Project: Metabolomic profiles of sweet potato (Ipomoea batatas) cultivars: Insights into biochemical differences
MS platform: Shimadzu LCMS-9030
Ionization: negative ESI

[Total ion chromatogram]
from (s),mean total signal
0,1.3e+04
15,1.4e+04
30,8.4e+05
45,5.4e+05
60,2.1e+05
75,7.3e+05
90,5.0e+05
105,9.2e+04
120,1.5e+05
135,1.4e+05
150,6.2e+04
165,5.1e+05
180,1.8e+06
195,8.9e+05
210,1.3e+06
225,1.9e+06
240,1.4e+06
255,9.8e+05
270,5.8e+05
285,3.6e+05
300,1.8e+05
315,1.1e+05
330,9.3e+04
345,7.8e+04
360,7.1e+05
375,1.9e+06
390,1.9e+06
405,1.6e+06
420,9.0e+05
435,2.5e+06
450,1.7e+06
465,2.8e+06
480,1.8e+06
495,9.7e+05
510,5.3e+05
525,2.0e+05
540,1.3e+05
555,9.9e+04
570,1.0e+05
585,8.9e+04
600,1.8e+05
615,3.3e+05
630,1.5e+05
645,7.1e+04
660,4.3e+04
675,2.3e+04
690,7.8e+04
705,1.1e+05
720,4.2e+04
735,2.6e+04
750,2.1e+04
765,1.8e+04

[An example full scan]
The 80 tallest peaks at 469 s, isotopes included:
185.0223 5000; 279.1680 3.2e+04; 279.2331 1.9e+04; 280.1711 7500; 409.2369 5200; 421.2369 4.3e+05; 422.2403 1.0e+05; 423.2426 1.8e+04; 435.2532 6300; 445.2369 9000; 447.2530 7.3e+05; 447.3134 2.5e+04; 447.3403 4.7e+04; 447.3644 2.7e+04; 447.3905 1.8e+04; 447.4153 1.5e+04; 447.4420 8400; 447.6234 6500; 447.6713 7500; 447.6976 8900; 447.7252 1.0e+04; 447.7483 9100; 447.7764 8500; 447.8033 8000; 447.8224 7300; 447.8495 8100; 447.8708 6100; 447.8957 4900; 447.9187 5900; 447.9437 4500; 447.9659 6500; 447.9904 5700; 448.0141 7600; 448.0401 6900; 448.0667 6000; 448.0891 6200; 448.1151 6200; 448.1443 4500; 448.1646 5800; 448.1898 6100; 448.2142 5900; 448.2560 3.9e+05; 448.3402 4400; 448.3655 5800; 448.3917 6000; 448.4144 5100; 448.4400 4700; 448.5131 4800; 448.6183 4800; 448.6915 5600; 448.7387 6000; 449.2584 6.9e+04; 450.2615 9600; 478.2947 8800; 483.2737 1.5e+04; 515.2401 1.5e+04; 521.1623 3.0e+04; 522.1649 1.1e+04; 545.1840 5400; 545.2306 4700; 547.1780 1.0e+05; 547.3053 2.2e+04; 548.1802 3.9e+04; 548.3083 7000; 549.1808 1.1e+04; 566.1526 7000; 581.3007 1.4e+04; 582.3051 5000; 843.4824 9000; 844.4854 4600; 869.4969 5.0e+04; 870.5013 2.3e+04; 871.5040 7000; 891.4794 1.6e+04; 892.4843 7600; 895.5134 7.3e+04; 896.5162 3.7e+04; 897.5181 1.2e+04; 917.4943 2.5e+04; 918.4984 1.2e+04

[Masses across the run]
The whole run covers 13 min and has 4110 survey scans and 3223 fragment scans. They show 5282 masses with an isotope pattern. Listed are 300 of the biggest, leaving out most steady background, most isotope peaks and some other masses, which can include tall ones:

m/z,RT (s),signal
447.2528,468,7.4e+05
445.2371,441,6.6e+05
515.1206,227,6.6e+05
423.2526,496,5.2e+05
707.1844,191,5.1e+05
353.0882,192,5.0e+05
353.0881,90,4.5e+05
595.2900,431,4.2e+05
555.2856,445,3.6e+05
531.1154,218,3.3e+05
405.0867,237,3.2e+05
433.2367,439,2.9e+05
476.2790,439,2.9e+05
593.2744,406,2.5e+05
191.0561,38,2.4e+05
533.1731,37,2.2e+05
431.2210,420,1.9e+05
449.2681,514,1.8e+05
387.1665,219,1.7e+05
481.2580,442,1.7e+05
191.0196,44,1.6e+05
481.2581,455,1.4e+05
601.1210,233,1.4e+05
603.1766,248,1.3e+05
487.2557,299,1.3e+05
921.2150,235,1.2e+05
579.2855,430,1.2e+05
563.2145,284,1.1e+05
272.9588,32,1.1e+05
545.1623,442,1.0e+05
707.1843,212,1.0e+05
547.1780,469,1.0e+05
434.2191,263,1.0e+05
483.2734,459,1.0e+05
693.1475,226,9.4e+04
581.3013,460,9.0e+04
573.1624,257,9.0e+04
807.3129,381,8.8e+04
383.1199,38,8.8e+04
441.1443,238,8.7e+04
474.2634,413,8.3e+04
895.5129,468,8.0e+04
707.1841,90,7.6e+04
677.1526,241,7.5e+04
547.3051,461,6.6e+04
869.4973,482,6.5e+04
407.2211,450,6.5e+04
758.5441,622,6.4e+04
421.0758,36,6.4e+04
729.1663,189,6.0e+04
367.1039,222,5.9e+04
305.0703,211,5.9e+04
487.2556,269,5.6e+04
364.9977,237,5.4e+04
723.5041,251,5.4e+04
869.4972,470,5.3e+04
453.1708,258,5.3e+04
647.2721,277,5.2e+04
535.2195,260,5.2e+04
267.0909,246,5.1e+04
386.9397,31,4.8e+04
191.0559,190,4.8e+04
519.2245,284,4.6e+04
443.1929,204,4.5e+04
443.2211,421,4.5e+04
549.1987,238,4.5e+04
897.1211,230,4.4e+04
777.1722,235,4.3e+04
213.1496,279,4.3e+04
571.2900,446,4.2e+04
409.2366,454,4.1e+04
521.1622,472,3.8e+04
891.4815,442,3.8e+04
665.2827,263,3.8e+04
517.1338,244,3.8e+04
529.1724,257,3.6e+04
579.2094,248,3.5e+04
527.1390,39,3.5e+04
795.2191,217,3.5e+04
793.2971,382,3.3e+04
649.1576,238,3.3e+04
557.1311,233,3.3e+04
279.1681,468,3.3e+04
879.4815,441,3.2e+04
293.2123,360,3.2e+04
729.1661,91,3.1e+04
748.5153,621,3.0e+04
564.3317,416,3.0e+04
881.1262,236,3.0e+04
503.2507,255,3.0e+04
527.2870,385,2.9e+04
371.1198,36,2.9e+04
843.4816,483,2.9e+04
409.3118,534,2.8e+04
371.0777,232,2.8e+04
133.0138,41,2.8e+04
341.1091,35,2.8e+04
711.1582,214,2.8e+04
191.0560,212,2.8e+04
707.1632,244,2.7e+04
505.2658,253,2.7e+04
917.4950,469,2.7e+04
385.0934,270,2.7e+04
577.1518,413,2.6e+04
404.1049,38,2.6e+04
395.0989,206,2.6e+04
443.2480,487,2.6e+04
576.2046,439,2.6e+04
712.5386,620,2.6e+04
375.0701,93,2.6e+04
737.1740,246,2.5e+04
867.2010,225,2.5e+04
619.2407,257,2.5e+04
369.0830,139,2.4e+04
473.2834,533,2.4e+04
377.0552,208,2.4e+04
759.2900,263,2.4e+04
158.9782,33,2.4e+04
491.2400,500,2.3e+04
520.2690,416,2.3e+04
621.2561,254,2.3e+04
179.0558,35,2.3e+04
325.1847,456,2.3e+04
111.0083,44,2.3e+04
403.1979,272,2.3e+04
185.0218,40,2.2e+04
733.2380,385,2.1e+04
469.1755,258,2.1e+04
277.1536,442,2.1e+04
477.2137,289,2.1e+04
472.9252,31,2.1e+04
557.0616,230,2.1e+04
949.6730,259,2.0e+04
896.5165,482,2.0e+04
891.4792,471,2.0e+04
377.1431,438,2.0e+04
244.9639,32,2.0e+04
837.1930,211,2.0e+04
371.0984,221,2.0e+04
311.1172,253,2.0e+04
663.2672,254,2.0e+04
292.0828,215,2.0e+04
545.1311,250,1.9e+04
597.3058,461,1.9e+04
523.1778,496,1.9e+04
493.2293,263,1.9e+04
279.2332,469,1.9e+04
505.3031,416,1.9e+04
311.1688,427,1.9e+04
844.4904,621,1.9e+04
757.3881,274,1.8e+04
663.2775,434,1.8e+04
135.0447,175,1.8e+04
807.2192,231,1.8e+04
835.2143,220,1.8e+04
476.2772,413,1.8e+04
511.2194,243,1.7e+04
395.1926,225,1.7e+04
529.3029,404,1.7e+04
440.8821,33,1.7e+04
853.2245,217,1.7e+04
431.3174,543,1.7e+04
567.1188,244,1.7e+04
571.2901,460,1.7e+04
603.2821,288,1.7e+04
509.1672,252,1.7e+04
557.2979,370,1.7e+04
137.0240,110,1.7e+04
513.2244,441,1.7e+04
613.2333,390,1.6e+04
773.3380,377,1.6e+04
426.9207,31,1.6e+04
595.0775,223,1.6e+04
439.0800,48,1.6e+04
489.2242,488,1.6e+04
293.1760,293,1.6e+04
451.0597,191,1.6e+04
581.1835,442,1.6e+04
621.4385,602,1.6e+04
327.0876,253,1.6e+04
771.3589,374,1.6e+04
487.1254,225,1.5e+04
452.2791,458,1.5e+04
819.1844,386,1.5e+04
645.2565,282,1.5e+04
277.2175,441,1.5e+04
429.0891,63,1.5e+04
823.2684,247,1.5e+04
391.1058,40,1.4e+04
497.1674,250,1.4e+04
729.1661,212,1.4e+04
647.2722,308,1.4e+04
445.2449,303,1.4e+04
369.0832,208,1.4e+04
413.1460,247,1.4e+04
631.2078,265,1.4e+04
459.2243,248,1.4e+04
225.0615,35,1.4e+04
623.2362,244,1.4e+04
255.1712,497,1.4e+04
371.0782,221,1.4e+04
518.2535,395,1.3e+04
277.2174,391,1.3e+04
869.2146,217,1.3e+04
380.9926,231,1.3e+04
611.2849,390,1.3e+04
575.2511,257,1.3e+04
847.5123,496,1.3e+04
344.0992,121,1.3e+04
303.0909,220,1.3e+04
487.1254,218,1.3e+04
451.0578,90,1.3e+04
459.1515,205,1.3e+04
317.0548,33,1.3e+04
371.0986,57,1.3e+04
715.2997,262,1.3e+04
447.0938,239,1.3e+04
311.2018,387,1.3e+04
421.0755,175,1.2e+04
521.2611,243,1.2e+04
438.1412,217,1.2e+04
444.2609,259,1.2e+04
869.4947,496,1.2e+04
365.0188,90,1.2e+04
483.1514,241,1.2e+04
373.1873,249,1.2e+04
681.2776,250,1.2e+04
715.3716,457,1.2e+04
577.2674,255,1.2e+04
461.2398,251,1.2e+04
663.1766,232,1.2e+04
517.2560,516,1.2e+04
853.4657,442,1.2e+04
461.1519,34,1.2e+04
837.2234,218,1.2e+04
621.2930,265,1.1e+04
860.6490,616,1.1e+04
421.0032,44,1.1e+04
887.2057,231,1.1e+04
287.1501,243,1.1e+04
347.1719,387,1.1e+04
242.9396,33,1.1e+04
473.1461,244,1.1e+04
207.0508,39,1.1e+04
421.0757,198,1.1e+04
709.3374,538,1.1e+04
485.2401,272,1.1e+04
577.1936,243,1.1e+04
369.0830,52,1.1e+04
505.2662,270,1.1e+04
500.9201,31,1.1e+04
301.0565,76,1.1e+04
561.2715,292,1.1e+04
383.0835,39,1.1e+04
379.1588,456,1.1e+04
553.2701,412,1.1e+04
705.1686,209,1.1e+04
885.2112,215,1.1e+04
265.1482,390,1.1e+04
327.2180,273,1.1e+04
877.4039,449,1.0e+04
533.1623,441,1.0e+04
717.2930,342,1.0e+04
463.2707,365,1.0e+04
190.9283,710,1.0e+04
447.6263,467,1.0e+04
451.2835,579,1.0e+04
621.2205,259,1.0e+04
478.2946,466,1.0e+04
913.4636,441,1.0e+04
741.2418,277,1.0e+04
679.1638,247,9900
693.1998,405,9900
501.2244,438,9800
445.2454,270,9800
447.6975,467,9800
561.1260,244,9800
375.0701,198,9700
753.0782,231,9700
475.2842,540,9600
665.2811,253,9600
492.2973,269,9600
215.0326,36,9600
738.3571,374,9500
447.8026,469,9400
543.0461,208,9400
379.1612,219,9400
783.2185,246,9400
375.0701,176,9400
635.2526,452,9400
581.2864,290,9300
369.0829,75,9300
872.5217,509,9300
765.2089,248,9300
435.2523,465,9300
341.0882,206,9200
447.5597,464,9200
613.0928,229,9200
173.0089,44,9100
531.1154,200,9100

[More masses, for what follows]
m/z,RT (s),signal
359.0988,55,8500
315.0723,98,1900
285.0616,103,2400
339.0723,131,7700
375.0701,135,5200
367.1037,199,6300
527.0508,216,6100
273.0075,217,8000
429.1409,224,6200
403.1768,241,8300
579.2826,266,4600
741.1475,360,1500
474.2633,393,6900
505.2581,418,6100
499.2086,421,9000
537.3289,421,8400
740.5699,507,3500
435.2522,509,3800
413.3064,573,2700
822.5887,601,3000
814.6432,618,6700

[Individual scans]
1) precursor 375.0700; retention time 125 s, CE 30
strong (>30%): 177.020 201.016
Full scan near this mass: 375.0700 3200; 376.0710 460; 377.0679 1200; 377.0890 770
Tentatively Cryptochlorogenic acid, O=C(C=Cc1ccc(O)c(O)c1)OC1C(O)CC(O)(C(=O)O)CC1O (C16H18O9, [M+Na-2H]-). Class: Organooxygen compounds. This ion alone may not settle the call.
Peaks:
201.016: C9H6NaO4-

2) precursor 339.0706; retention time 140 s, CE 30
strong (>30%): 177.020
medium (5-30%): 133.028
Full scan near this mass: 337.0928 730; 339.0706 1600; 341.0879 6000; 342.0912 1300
[M-H]- of C15H16O9; a weak lead is Esculin, O=c1ccc2cc(OC3OC(CO)C(O)C(O)C3O)c(O)cc2o1 or something close to it. Class: Coumarins and derivatives.
Peaks:
177.020: C9H5O4-
133.028: C8H5O2-

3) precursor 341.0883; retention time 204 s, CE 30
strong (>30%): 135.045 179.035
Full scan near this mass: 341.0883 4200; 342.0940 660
[M-H]- of C15H18O9; probably Caffeic acid hexoside, O=C(C=Cc1ccc(O)c(O)c1)OC1OC(CO)C(O)C(O)C1O or a near isomer.
Peaks:
179.035: C9H7O4-
135.045: C8H7O2-
Structure candidates for C15H18O9 [M-H]-, most likely first:
Caffeic acid hexoside, O=C(C=Cc1ccc(O)c(O)c1)OC1OC(CO)C(O)C(O)C1O (0.13)
O=C(C=Cc1ccc(O)c(O)c1)OC1C(O)C(O)C(O)C(O)C1O (0.05)
O=CC(OC(=O)C=Cc1ccc(O)c(O)c1)C(O)C(O)C(O)CO (0.05)
Glucocaffeic acid, O=C(O)C=Cc1ccc(OC2OC(CO)C(O)C(O)C2O)c(O)c1 (0.04)
Caffeic acid 3-glucoside, O=C(O)C=Cc1ccc(O)c(OC2OC(CO)C(O)C(O)C2O)c1 (0.03)
not listed (0.70)

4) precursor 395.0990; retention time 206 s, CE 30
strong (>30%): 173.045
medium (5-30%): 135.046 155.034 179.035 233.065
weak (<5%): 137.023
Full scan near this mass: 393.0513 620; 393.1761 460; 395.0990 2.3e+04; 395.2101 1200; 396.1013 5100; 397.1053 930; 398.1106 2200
[M-H]- of C18H20O10; a weak lead is CC(=O)OC1C(O)CC(O)(C(=O)O)CC1OC(=O)C=Cc1ccc(O)c(O)c1 or something close to it. Class: Organooxygen compounds.
Peaks:
233.065: C9H13O7-
179.035: C9H7O4-
173.045: C7H9O5-
155.034: C7H7O4-
135.046: C8H7O2-
Structure candidates for C18H20O10 [M-H]-, most likely first:
CC(=O)OC1C(O)CC(O)(C(=O)O)CC1OC(=O)C=Cc1ccc(O)c(O)c1 (0.35)
CC(=O)OC1(C(=O)O)CC(O)C(OC(=O)C=Cc2ccc(O)c(O)c2)C(O)C1 (0.06)
CC(=O)OC1CC(O)(C(=O)O)CC(O)C1OC(=O)C=Cc1ccc(O)c(O)c1 (in silico) (0.05)
not listed (0.54)

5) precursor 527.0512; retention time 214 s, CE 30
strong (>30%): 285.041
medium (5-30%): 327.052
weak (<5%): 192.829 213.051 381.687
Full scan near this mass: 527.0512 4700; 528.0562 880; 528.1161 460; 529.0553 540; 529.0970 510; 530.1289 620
[M-H]- of C21H20O14S; a weak lead is Luteolin 7-sulfate-3'-glucoside, O=c1cc(-c2ccc(O)c(OC3OC(CO)C(O)C(O)C3O)c2)oc2cc(OS(=O)(=O)O)cc(O)c12 or something close to it.
Peaks:
285.041: C15H9O6-
Structure candidates for C21H20O14S [M-H]-, most likely first:
Luteolin 7-sulfate-3'-glucoside, O=c1cc(-c2ccc(O)c(OC3OC(CO)C(O)C(O)C3O)c2)oc2cc(OS(=O)(=O)O)cc(O)c12 (0.28)
not listed (0.72)

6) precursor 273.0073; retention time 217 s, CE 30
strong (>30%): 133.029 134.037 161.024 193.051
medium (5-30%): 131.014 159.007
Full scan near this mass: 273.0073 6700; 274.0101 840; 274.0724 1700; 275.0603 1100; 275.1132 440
[M-H]- of C10H10O7S; a weak lead is methyl 3-(4-hydroxy-3-sulfooxyphenyl)prop-2-enoate, COC(=O)C=Cc1ccc(O)c(OS(=O)(=O)O)c1 or something close to it. Class: Cinnamic acids and derivatives.
Peaks:
193.051: C10H9O4- (SO3 lost)
161.024: C9H5O3-
134.037: C8H6O2-•
133.029: C8H5O2-
Structure candidates for C10H10O7S [M-H]-, most likely first:
methyl 3-(4-hydroxy-3-sulfooxyphenyl)prop-2-enoate, COC(=O)C=Cc1ccc(O)c(OS(=O)(=O)O)c1 (0.08)
methyl 3-(3-hydroxy-4-sulfooxyphenyl)prop-2-enoate, COC(=O)C=Cc1ccc(OS(=O)(=O)O)c(O)c1 (0.06)
not listed (0.86)

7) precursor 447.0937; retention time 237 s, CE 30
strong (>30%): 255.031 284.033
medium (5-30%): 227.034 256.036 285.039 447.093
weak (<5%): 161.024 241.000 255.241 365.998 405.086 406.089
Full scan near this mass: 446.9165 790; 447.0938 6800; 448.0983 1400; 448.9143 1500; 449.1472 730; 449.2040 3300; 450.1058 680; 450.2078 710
C21H20O11, seen as [M-H]-. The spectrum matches Kaempferol-3-O-glucoside, OCC1OC(Oc2c(-c3ccc(O)cc3)oc3cc(O)cc(O)c3c2=O)C(O)C(O)C1O (MSI level 2). Stereochemistry is not determined. Compound class: Phenylpropanoids and polyketides > Flavonoids.
Peaks:
447.093: precursor
285.039: C15H9O6-
284.033: C15H8O6-•
227.034: C13H7O4-

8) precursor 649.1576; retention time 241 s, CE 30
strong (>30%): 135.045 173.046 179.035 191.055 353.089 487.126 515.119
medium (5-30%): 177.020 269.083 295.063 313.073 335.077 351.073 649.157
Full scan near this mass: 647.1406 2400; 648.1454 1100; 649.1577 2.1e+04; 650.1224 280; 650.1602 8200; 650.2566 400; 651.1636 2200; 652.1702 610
[M-H]- of C33H30O14; a weak lead is O=C(C=Cc1ccc(O)c(O)c1)OC1CC(O)(C(=O)O)CC(OC(=O)C=Cc2ccc(O)c(O)c2)C1OC(=O)Cc1ccc(O)cc1 or something close to it. Class: Organooxygen compounds.
Peaks:
649.157: precursor
515.119: C25H23O12-
487.126: C24H23O11-
353.089: C16H17O9-
335.077: C16H15O8-
191.055: C7H11O6-
179.035: C9H7O4-
177.020: C9H5O4-
173.046: C7H9O5-
135.045: C8H7O2-

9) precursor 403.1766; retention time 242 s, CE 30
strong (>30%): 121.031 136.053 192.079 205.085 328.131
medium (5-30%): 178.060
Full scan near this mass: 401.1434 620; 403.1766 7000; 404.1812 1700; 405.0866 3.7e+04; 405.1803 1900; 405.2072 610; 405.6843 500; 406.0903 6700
[M+CH3COO]- of C20H24O5; a weak lead is 3,4-Divanillyltetrahydrofuran, COc1cc(CC2COCC2Cc2ccc(O)c(OC)c2)ccc1O or something close to it.
Peaks:
328.131: C19H20O5-•
192.079: C11H12O3-•
136.053: C8H8O2-•
Structure candidates for C20H24O5 [M+CH3COO]-, most likely first:
3,4-Divanillyltetrahydrofuran, COc1cc(CC2COCC2Cc2ccc(O)c(OC)c2)ccc1O (0.40)
COc1cc(CC2(Cc3ccc(O)c(OC)c3)CCCO2)ccc1O (0.11)
COc1cc(CC2(Cc3ccc(O)c(OC)c3)CCOC2)ccc1O (0.03)
not listed (0.46)

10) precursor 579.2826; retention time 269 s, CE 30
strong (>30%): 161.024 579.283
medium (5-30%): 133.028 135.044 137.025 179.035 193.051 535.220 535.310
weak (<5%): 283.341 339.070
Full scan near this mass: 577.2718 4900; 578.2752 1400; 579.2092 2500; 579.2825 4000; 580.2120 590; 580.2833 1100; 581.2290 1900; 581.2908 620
[M-H]- of C30H44O11; a weak lead is CC(C)C1(O)CCC2(C)C(OC3OC(COC(=O)C=Cc4ccc(O)c(O)c4)C(O)C(O)C3O)CCC(C)(O)C2C1 or something close to it. Class: Prenol lipids.
Peaks:
579.283: precursor
193.051: C10H9O4-
179.035: C9H7O4-
161.024: C9H5O3-
137.025: C7H5O3-
135.044: C8H7O2-
Structure candidates for C30H44O11 [M-H]-, most likely first:
CC(C)C1(O)CCC2(C)C(OC3OC(COC(=O)C=Cc4ccc(O)c(O)c4)C(O)C(O)C3O)CCC(C)(O)C2C1 (0.32)
CC(C)C1CCC2(C)C(O)CCC(C)(O)C2C1OC1OC(COC(=O)C=Cc2ccc(O)c(O)c2)C(O)C(O)C1O (in silico) (0.04)
not listed (0.64)

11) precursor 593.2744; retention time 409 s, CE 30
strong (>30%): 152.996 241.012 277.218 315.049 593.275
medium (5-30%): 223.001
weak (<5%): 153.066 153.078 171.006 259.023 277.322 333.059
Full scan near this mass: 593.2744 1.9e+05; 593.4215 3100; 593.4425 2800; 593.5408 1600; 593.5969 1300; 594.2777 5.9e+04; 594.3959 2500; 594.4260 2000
[M-H]- of LPI 18:3, C27H47O12P (rule-based lipid annotation). Double-bond position and branching are not determined.
Peaks:
593.275: precursor
315.049: C9H16O10P-
277.218: C18H29O2-
241.012: C6H10O8P-
223.001: C6H8O7P-
152.996: C3H6O5P-

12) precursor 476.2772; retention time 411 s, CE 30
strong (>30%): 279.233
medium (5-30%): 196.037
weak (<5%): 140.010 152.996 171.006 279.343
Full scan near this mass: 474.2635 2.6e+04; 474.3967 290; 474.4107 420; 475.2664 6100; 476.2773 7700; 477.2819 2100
Level 3: LPE 18:2 | C23H44NO7P | [M-H]-.
Peaks:
279.233: C18H31O2-
196.037: C5H11NO5P-
152.996: C3H6O5P-

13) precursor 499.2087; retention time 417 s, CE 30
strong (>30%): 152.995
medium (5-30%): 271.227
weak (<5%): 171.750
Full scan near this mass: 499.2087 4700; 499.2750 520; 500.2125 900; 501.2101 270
Probably LPA 18:3, C21H37O7P, as [M-H+HCOONa]-. This ion alone may not settle the call.
Peaks:
271.227: C16H31O3-

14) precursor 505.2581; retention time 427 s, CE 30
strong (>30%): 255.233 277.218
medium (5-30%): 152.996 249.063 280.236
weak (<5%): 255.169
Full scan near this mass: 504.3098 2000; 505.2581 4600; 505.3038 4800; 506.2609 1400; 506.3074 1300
Tentatively the lipid LPG 18:3 (C24H43O9P, [M-H]-). The spectrum may be mixed.
Peaks:
277.218: C18H29O2-
255.233: C16H31O2-
152.996: C3H6O5P-

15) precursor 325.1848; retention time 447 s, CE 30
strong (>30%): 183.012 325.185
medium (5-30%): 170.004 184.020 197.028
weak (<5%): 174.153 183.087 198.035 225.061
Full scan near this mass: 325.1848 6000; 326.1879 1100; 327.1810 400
[M-H]- of C18H30O3S; a weak lead is 4-dodecan-6-ylbenzenesulfonic acid, CCCCCCC(CCCCC)c1ccc(S(=O)(=O)O)cc1 or something close to it. Class: Benzene and substituted derivatives.
Peaks:
325.185: precursor
197.028: C9H9O3S-
183.012: C8H7O3S-

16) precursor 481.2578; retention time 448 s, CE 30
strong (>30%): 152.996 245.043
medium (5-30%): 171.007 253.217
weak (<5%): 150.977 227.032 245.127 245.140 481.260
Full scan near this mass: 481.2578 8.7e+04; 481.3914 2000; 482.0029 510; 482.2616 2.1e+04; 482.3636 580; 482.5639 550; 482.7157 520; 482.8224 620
LPG 16:1, C22H43O9P, [M-H]-; lysophosphatidylglycerol by its class-specific fragments. The chain is known only by its carbons and double bonds.
Peaks:
481.260: precursor
253.217: C16H29O2-
245.043: C6H14O8P-
171.007: C3H8O6P-
152.996: C3H6O5P-

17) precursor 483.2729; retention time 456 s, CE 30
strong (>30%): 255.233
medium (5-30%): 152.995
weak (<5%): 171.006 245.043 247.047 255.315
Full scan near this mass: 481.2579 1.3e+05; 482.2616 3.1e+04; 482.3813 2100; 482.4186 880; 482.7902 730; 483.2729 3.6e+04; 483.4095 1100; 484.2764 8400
Level 3: LPG 16:0 | C22H45O9P | [M-H]-.
Peaks:
255.233: C16H31O2-
152.995: C3H6O5P-

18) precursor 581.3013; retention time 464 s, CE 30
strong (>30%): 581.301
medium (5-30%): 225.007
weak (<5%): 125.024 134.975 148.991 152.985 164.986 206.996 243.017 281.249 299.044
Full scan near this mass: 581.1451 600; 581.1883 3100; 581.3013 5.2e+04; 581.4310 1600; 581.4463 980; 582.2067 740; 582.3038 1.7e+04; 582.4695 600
Tentatively the lipid SQMG 18:1 (C27H50O11S, [M-H]-).
Peaks:
581.301: precursor
299.044: C9H15O9S-
281.249: C18H33O2-
243.017: C6H11O8S-
225.007: C6H9O7S-
206.996: C6H7O6S-
164.986: C4H5O5S-
148.991: C4H5O4S-
134.975: C3H3O4S-

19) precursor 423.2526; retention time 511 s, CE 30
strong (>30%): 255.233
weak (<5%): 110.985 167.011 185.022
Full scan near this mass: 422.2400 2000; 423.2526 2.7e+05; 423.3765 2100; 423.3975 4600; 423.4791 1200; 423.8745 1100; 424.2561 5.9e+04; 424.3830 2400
[M-H]- of C20H41O7P; a weak lead is CCCCCCCCCCCCCCCC(=O)OCC(O)COP(=O)(O)OC or something close to it. Class: Glycerophospholipids.
Peaks:
255.233: C16H31O2-
167.011: C4H8O5P-

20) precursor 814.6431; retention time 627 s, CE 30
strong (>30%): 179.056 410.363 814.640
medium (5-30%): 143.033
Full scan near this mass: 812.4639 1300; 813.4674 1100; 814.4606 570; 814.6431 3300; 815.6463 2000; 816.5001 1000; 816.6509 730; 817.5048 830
Probably HexCer 40:1;O4, C46H89NO10, as [M-H]-.
Peaks:
814.640: precursor
410.363: C25H48NO3-
179.056: C6H11O6-

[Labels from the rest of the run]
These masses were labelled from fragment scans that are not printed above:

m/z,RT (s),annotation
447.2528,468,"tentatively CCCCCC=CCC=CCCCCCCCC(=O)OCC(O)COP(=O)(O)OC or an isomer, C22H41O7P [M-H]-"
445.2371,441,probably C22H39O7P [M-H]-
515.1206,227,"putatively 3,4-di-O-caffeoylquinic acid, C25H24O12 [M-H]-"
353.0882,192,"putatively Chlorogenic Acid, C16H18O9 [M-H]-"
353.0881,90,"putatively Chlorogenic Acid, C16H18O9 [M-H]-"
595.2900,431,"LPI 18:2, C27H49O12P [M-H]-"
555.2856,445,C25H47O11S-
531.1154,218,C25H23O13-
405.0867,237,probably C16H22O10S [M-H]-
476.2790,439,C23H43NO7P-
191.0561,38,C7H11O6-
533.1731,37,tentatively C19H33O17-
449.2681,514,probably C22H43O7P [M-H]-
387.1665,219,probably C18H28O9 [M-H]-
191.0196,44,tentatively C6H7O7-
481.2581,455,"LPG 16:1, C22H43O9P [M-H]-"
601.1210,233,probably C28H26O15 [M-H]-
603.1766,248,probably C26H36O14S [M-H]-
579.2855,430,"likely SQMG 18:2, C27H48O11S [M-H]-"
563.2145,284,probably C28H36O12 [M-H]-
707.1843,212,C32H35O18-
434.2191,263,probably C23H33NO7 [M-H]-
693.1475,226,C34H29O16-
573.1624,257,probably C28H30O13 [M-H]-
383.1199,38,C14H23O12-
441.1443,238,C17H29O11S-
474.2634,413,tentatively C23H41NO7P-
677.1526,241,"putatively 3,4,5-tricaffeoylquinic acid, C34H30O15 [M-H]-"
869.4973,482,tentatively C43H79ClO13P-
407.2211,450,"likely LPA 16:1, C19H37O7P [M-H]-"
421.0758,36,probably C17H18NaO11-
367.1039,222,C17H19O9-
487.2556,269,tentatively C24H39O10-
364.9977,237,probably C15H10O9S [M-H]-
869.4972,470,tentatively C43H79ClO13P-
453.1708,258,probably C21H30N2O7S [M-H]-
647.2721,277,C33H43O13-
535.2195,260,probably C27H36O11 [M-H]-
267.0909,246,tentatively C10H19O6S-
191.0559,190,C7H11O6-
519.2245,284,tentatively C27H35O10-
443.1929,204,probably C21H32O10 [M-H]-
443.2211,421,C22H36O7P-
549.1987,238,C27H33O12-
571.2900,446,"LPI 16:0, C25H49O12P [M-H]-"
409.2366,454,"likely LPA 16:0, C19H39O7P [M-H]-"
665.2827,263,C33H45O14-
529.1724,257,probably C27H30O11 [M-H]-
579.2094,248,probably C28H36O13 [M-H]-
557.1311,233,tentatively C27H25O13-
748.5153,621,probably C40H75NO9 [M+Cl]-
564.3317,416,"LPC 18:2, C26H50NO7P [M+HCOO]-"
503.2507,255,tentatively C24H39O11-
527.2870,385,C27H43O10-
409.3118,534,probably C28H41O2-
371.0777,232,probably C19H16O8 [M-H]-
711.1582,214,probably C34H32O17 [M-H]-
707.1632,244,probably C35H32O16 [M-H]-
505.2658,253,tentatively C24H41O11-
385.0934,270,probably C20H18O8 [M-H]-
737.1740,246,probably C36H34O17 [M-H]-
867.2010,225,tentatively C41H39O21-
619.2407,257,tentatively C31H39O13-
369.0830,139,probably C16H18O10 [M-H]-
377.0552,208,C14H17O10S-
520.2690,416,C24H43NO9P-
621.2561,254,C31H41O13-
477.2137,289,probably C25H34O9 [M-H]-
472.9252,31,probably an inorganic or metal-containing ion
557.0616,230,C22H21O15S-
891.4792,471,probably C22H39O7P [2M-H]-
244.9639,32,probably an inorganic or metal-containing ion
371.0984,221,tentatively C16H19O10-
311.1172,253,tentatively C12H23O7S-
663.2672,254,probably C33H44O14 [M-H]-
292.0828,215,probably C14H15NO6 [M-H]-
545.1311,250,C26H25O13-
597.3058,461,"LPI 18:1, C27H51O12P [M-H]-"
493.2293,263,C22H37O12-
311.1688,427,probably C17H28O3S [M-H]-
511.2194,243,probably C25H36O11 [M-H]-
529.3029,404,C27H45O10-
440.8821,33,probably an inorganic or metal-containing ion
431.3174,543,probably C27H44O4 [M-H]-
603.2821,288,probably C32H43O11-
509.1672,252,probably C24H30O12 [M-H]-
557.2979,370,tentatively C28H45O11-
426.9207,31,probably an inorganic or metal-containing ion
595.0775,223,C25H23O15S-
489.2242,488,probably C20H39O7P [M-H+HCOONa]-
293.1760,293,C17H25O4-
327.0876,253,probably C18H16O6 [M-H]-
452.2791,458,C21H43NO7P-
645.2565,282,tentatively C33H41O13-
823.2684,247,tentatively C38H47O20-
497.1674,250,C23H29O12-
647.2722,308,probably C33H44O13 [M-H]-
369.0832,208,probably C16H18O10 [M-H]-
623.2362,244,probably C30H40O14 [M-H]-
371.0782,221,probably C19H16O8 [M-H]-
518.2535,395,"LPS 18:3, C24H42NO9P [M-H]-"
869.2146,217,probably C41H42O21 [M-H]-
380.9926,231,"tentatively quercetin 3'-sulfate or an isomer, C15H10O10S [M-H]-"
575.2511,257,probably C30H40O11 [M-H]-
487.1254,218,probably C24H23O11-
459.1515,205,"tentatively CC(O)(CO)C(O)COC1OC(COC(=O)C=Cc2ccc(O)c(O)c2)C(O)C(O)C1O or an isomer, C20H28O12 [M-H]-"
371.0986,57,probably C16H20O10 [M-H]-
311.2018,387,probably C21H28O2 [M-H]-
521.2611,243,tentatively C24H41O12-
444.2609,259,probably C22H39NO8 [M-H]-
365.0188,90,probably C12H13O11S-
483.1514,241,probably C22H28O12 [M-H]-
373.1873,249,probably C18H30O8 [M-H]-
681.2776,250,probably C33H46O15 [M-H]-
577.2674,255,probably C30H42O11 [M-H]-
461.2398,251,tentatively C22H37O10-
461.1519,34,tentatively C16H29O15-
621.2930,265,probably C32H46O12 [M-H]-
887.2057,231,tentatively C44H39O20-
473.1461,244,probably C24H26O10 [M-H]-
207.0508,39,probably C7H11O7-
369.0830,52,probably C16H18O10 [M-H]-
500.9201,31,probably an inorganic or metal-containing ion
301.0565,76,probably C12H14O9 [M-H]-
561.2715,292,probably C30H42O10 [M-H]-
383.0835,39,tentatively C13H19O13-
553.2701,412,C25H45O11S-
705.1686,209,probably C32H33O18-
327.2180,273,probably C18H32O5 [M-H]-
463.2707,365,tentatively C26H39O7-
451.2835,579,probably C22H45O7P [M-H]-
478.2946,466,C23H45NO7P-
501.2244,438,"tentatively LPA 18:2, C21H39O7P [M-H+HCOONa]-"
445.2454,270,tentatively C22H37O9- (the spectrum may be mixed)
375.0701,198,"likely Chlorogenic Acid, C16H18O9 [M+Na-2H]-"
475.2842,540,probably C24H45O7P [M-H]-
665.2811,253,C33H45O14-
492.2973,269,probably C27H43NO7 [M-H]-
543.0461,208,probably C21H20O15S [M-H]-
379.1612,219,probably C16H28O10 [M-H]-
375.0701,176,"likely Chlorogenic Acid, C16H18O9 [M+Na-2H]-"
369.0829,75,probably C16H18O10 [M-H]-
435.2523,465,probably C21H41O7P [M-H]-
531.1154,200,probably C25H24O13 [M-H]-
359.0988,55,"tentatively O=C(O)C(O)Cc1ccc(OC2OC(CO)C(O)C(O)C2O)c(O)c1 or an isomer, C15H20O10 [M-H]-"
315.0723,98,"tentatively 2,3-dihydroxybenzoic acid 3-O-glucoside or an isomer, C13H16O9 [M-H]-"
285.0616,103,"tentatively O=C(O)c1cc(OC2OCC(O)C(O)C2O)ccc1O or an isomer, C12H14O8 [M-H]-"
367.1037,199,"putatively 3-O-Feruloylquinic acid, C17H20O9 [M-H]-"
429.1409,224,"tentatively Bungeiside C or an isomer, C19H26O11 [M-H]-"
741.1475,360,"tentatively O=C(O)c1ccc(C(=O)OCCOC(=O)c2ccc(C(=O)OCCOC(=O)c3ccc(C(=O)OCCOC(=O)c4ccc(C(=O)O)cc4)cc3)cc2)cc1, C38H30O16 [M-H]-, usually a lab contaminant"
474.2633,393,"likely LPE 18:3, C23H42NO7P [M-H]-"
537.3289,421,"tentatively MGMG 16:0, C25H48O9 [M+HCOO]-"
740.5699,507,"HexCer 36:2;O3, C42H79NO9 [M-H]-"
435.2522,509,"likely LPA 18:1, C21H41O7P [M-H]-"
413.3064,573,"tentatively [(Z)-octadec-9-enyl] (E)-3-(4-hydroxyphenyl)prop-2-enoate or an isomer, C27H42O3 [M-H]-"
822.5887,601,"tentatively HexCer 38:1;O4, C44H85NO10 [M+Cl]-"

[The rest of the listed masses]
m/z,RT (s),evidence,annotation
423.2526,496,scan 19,"tentatively CCCCCCCCCCCCCCCC(=O)OCC(O)COP(=O)(O)OC or an isomer, C20H41O7P [M-H]-"
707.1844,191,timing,probably [2M-H]- of the molecule that gives 353.0882 (putatively Chlorogenic Acid)
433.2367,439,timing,probably [M-H]- of the molecule that gives 501.2244 (tentatively LPA 18:2)
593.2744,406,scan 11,"LPI 18:3, C27H47O12P [M-H]-"
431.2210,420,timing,probably [M-H]- of the molecule that gives 499.2086 (likely LPA 18:3)
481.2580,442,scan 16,"LPG 16:1, C22H43O9P [M-H]-"
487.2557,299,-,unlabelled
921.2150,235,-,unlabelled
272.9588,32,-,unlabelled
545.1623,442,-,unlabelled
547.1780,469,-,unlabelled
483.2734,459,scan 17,"LPG 16:0, C22H45O9P [M-H]-"
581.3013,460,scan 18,"tentatively SQMG 18:1, C27H50O11S [M-H]-"
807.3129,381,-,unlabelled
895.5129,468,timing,probably [2M-H]- of the molecule that gives 447.2528 (tentatively CCCCCC=CCC=CCCCCCCCC(=O)OCC(O)COP(=O)(O)OC or an isomer)
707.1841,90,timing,probably [2M-H]- of the molecule that gives 353.0881 (putatively Chlorogenic Acid)
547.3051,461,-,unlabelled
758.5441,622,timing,probably [M+HCOO]- of the molecule that gives 748.5153 (C40H75NO9)
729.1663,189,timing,probably [2M+Na-2H]- of the molecule that gives 353.0882 (putatively Chlorogenic Acid)
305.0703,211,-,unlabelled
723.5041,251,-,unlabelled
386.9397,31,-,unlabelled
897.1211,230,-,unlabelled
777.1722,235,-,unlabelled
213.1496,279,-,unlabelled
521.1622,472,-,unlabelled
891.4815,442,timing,probably [2M-H]- of the molecule that gives 445.2371 (C22H39O7P)
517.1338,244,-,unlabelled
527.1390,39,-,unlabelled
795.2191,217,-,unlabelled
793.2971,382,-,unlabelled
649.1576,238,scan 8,"tentatively O=C(C=Cc1ccc(O)c(O)c1)OC1CC(O)(C(=O)O)CC(OC(=O)C=Cc2ccc(O)c(O)c2)C1OC(=O)Cc1ccc(O)cc1 or an isomer, C33H30O14 [M-H]-"
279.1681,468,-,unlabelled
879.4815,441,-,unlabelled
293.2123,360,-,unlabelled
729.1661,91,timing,probably [2M+Na-2H]- of the molecule that gives 353.0881 (putatively Chlorogenic Acid)
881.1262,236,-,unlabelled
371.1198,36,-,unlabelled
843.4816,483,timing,probably [2M-H]- of the molecule that gives 489.2242 (C20H39O7P)
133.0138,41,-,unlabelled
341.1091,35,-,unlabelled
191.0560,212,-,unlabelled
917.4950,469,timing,probably [2M+Na-2H]- of the molecule that gives 447.2528 (tentatively CCCCCC=CCC=CCCCCCCCC(=O)OCC(O)COP(=O)(O)OC or an isomer)
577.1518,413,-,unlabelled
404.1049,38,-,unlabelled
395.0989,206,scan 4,"tentatively CC(=O)OC1C(O)CC(O)(C(=O)O)CC1OC(=O)C=Cc1ccc(O)c(O)c1 or an isomer, C18H20O10 [M-H]-"
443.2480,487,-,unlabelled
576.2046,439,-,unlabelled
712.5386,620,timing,probably [M-H]- of the molecule that gives 748.5153 (C40H75NO9)
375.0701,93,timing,probably [M+Na-2H]- of the molecule that gives 353.0881 (putatively Chlorogenic Acid)
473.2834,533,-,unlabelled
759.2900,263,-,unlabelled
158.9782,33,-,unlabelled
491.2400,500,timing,probably [M-H+HCOONa]- of the molecule that gives 423.2526 (tentatively CCCCCCCCCCCCCCCC(=O)OCC(O)COP(=O)(O)OC or an isomer)
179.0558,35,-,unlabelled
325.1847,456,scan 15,"tentatively 4-dodecan-6-ylbenzenesulfonic acid or an isomer, C18H30O3S [M-H]-, usually a lab contaminant"
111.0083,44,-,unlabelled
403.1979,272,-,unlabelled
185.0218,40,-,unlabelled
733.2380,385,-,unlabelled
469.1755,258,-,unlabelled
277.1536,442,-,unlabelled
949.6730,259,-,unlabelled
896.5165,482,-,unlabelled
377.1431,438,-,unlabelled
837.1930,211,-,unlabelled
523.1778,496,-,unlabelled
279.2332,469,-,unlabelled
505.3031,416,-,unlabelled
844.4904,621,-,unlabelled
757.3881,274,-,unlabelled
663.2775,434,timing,probably [M-H+HCOONa]- of the molecule that gives 595.2900 (LPI 18:2)
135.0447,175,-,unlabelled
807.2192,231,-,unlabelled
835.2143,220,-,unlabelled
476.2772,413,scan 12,"LPE 18:2, C23H44NO7P [M-H]-"
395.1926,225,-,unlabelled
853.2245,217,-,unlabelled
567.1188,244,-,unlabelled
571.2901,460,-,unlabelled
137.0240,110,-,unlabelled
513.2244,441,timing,probably [M-H+HCOONa]- of the molecule that gives 445.2371 (C22H39O7P)
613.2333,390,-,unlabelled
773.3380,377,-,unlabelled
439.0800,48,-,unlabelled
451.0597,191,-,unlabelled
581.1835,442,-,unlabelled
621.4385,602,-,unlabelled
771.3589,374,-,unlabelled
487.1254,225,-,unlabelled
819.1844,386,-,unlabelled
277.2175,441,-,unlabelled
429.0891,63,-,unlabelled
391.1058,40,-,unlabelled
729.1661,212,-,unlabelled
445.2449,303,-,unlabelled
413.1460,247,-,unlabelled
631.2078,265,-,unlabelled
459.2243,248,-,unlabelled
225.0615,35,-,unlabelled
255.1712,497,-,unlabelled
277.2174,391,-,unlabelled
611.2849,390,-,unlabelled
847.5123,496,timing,probably [2M-H]- of the molecule that gives 423.2526 (tentatively CCCCCCCCCCCCCCCC(=O)OCC(O)COP(=O)(O)OC or an isomer)
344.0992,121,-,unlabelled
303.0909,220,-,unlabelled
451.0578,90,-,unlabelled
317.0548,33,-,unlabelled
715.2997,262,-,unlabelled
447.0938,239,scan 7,"putatively Kaempferol-3-O-glucoside or an isomer, C21H20O11 [M-H]-"
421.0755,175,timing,probably [M-H+HCOONa]- of the molecule that gives 375.0701 (likely Chlorogenic Acid)
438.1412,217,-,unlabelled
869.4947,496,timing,probably [2M+Na-2H]- of the molecule that gives 423.2526 (tentatively CCCCCCCCCCCCCCCC(=O)OCC(O)COP(=O)(O)OC or an isomer)
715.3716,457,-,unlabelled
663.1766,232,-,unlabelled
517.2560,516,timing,probably [M-H+HCOONa]- of the molecule that gives 449.2681 (C22H43O7P)
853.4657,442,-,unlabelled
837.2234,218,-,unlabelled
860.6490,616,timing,probably [M+HCOO]- of the molecule that gives 814.6432 (likely HexCer 40:1;O4)
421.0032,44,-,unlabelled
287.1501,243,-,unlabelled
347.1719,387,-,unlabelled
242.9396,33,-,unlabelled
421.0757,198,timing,probably [M-H+HCOONa]- of the molecule that gives 375.0701 (likely Chlorogenic Acid)
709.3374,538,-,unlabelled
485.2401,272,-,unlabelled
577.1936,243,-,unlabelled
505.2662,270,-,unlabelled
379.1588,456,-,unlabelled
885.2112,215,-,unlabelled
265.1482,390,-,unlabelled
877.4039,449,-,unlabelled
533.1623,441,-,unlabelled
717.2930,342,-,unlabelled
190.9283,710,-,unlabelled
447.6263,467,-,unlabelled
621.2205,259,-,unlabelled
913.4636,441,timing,probably [2M+Na-2H]- of the molecule that gives 445.2371 (C22H39O7P)
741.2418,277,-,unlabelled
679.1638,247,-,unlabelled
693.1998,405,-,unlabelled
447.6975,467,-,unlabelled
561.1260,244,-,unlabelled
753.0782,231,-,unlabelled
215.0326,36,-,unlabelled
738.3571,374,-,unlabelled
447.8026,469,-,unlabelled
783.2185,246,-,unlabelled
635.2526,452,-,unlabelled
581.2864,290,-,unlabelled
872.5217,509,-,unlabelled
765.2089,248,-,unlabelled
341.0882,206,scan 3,"likely Caffeic acid hexoside or an isomer, C15H18O9 [M-H]-"
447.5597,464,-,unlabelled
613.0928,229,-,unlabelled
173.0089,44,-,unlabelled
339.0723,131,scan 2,"tentatively Esculin or an isomer, C15H16O9 [M-H]-"
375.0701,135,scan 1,"tentatively Cryptochlorogenic acid, C16H18O9 [M+Na-2H]-"
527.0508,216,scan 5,"tentatively Luteolin 7-sulfate-3'-glucoside or an isomer, C21H20O14S [M-H]-"
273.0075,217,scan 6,"tentatively methyl 3-(4-hydroxy-3-sulfooxyphenyl)prop-2-enoate or an isomer, C10H10O7S [M-H]-"
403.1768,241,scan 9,"tentatively 3,4-Divanillyltetrahydrofuran or an isomer, C20H24O5 [M+CH3COO]-"
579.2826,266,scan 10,"tentatively CC(C)C1(O)CCC2(C)C(OC3OC(COC(=O)C=Cc4ccc(O)c(O)c4)C(O)C(O)C3O)CCC(C)(O)C2C1 or an isomer, C30H44O11 [M-H]-"
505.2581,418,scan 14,"tentatively LPG 18:3, C24H43O9P [M-H]- (the spectrum may be mixed)"
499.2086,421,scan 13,"likely LPA 18:3, C21H37O7P [M-H+HCOONa]-"
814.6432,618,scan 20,"likely HexCer 40:1;O4, C46H89NO10 [M-H]-"

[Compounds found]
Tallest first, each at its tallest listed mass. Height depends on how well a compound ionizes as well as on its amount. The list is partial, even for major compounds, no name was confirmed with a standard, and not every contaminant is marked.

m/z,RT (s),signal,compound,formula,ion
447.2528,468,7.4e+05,tentatively CCCCCC=CCC=CCCCCCCCC(=O)OCC(O)COP(=O)(O)OC or an isomer,C22H41O7P,[M-H]-
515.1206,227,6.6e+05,"putatively 3,4-di-O-caffeoylquinic acid",C25H24O12,[M-H]-
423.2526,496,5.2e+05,tentatively CCCCCCCCCCCCCCCC(=O)OCC(O)COP(=O)(O)OC or an isomer,C20H41O7P,[M-H]-
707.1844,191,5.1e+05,putatively Chlorogenic Acid,C16H18O9,probably [2M-H]-
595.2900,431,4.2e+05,LPI 18:2,C27H49O12P,[M-H]-
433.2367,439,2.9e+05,tentatively LPA 18:2,C21H39O7P,probably [M-H]-
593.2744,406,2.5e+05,LPI 18:3,C27H47O12P,[M-H]-
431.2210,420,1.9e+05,likely LPA 18:3,C21H37O7P,probably [M-H]-
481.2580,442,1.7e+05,LPG 16:1,C22H43O9P,[M-H]-
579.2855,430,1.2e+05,likely SQMG 18:2,C27H48O11S,[M-H]-
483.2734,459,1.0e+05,LPG 16:0,C22H45O9P,[M-H]-
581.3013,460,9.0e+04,tentatively SQMG 18:1,C27H50O11S,[M-H]-
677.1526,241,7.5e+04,"putatively 3,4,5-tricaffeoylquinic acid",C34H30O15,[M-H]-
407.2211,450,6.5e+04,likely LPA 16:1,C19H37O7P,[M-H]-
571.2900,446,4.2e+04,LPI 16:0,C25H49O12P,[M-H]-
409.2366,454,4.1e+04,likely LPA 16:0,C19H39O7P,[M-H]-
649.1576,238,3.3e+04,tentatively O=C(C=Cc1ccc(O)c(O)c1)OC1CC(O)(C(=O)O)CC(OC(=O)C=Cc2ccc(O)c(O)c2)C1OC(=O)Cc1ccc(O)cc1 or an isomer,C33H30O14,[M-H]-
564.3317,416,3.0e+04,LPC 18:2,C26H50NO7P,[M+HCOO]-
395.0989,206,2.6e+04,tentatively CC(=O)OC1C(O)CC(O)(C(=O)O)CC1OC(=O)C=Cc1ccc(O)c(O)c1 or an isomer,C18H20O10,[M-H]-
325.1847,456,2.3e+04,"tentatively 4-dodecan-6-ylbenzenesulfonic acid or an isomer, usually a lab contaminant",C18H30O3S,[M-H]-
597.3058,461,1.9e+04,LPI 18:1,C27H51O12P,[M-H]-
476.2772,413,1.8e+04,LPE 18:2,C23H44NO7P,[M-H]-
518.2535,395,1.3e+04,LPS 18:3,C24H42NO9P,[M-H]-
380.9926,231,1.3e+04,tentatively quercetin 3'-sulfate or an isomer,C15H10O10S,[M-H]-
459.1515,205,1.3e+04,tentatively CC(O)(CO)C(O)COC1OC(COC(=O)C=Cc2ccc(O)c(O)c2)C(O)C(O)C1O or an isomer,C20H28O12,[M-H]-
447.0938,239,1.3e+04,putatively Kaempferol-3-O-glucoside or an isomer,C21H20O11,[M-H]-
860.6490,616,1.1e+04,likely HexCer 40:1;O4,C46H89NO10,probably [M+HCOO]-
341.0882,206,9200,likely Caffeic acid hexoside or an isomer,C15H18O9,[M-H]-
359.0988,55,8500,tentatively O=C(O)C(O)Cc1ccc(OC2OC(CO)C(O)C(O)C2O)c(O)c1 or an isomer,C15H20O10,[M-H]-
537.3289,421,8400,tentatively MGMG 16:0,C25H48O9,[M+HCOO]-
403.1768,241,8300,"tentatively 3,4-Divanillyltetrahydrofuran or an isomer",C20H24O5,[M+CH3COO]-
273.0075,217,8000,tentatively methyl 3-(4-hydroxy-3-sulfooxyphenyl)prop-2-enoate or an isomer,C10H10O7S,[M-H]-
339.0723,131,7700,tentatively Esculin or an isomer,C15H16O9,[M-H]-
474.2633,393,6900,likely LPE 18:3,C23H42NO7P,[M-H]-
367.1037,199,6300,putatively 3-O-Feruloylquinic acid,C17H20O9,[M-H]-
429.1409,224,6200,tentatively Bungeiside C or an isomer,C19H26O11,[M-H]-
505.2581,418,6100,tentatively LPG 18:3 (the spectrum may be mixed),C24H43O9P,[M-H]-
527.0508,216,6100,tentatively Luteolin 7-sulfate-3'-glucoside or an isomer,C21H20O14S,[M-H]-
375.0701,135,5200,tentatively Cryptochlorogenic acid,C16H18O9,[M+Na-2H]-
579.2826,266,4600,tentatively CC(C)C1(O)CCC2(C)C(OC3OC(COC(=O)C=Cc4ccc(O)c(O)c4)C(O)C(O)C3O)CCC(C)(O)C2C1 or an isomer,C30H44O11,[M-H]-
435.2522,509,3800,likely LPA 18:1,C21H41O7P,[M-H]-
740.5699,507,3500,HexCer 36:2;O3,C42H79NO9,[M-H]-
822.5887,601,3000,tentatively HexCer 38:1;O4,C44H85NO10,[M+Cl]-
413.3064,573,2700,tentatively [(Z)-octadec-9-enyl] (E)-3-(4-hydroxyphenyl)prop-2-enoate or an isomer,C27H42O3,[M-H]-
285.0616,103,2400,tentatively O=C(O)c1cc(OC2OCC(O)C(O)C2O)ccc1O or an isomer,C12H14O8,[M-H]-
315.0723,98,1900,"tentatively 2,3-dihydroxybenzoic acid 3-O-glucoside or an isomer",C13H16O9,[M-H]-
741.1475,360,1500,"tentatively O=C(O)c1ccc(C(=O)OCCOC(=O)c2ccc(C(=O)OCCOC(=O)c3ccc(C(=O)OCCOC(=O)c4ccc(C(=O)O)cc4)cc3)cc2)cc1, usually a lab contaminant",C38H30O16,[M-H]-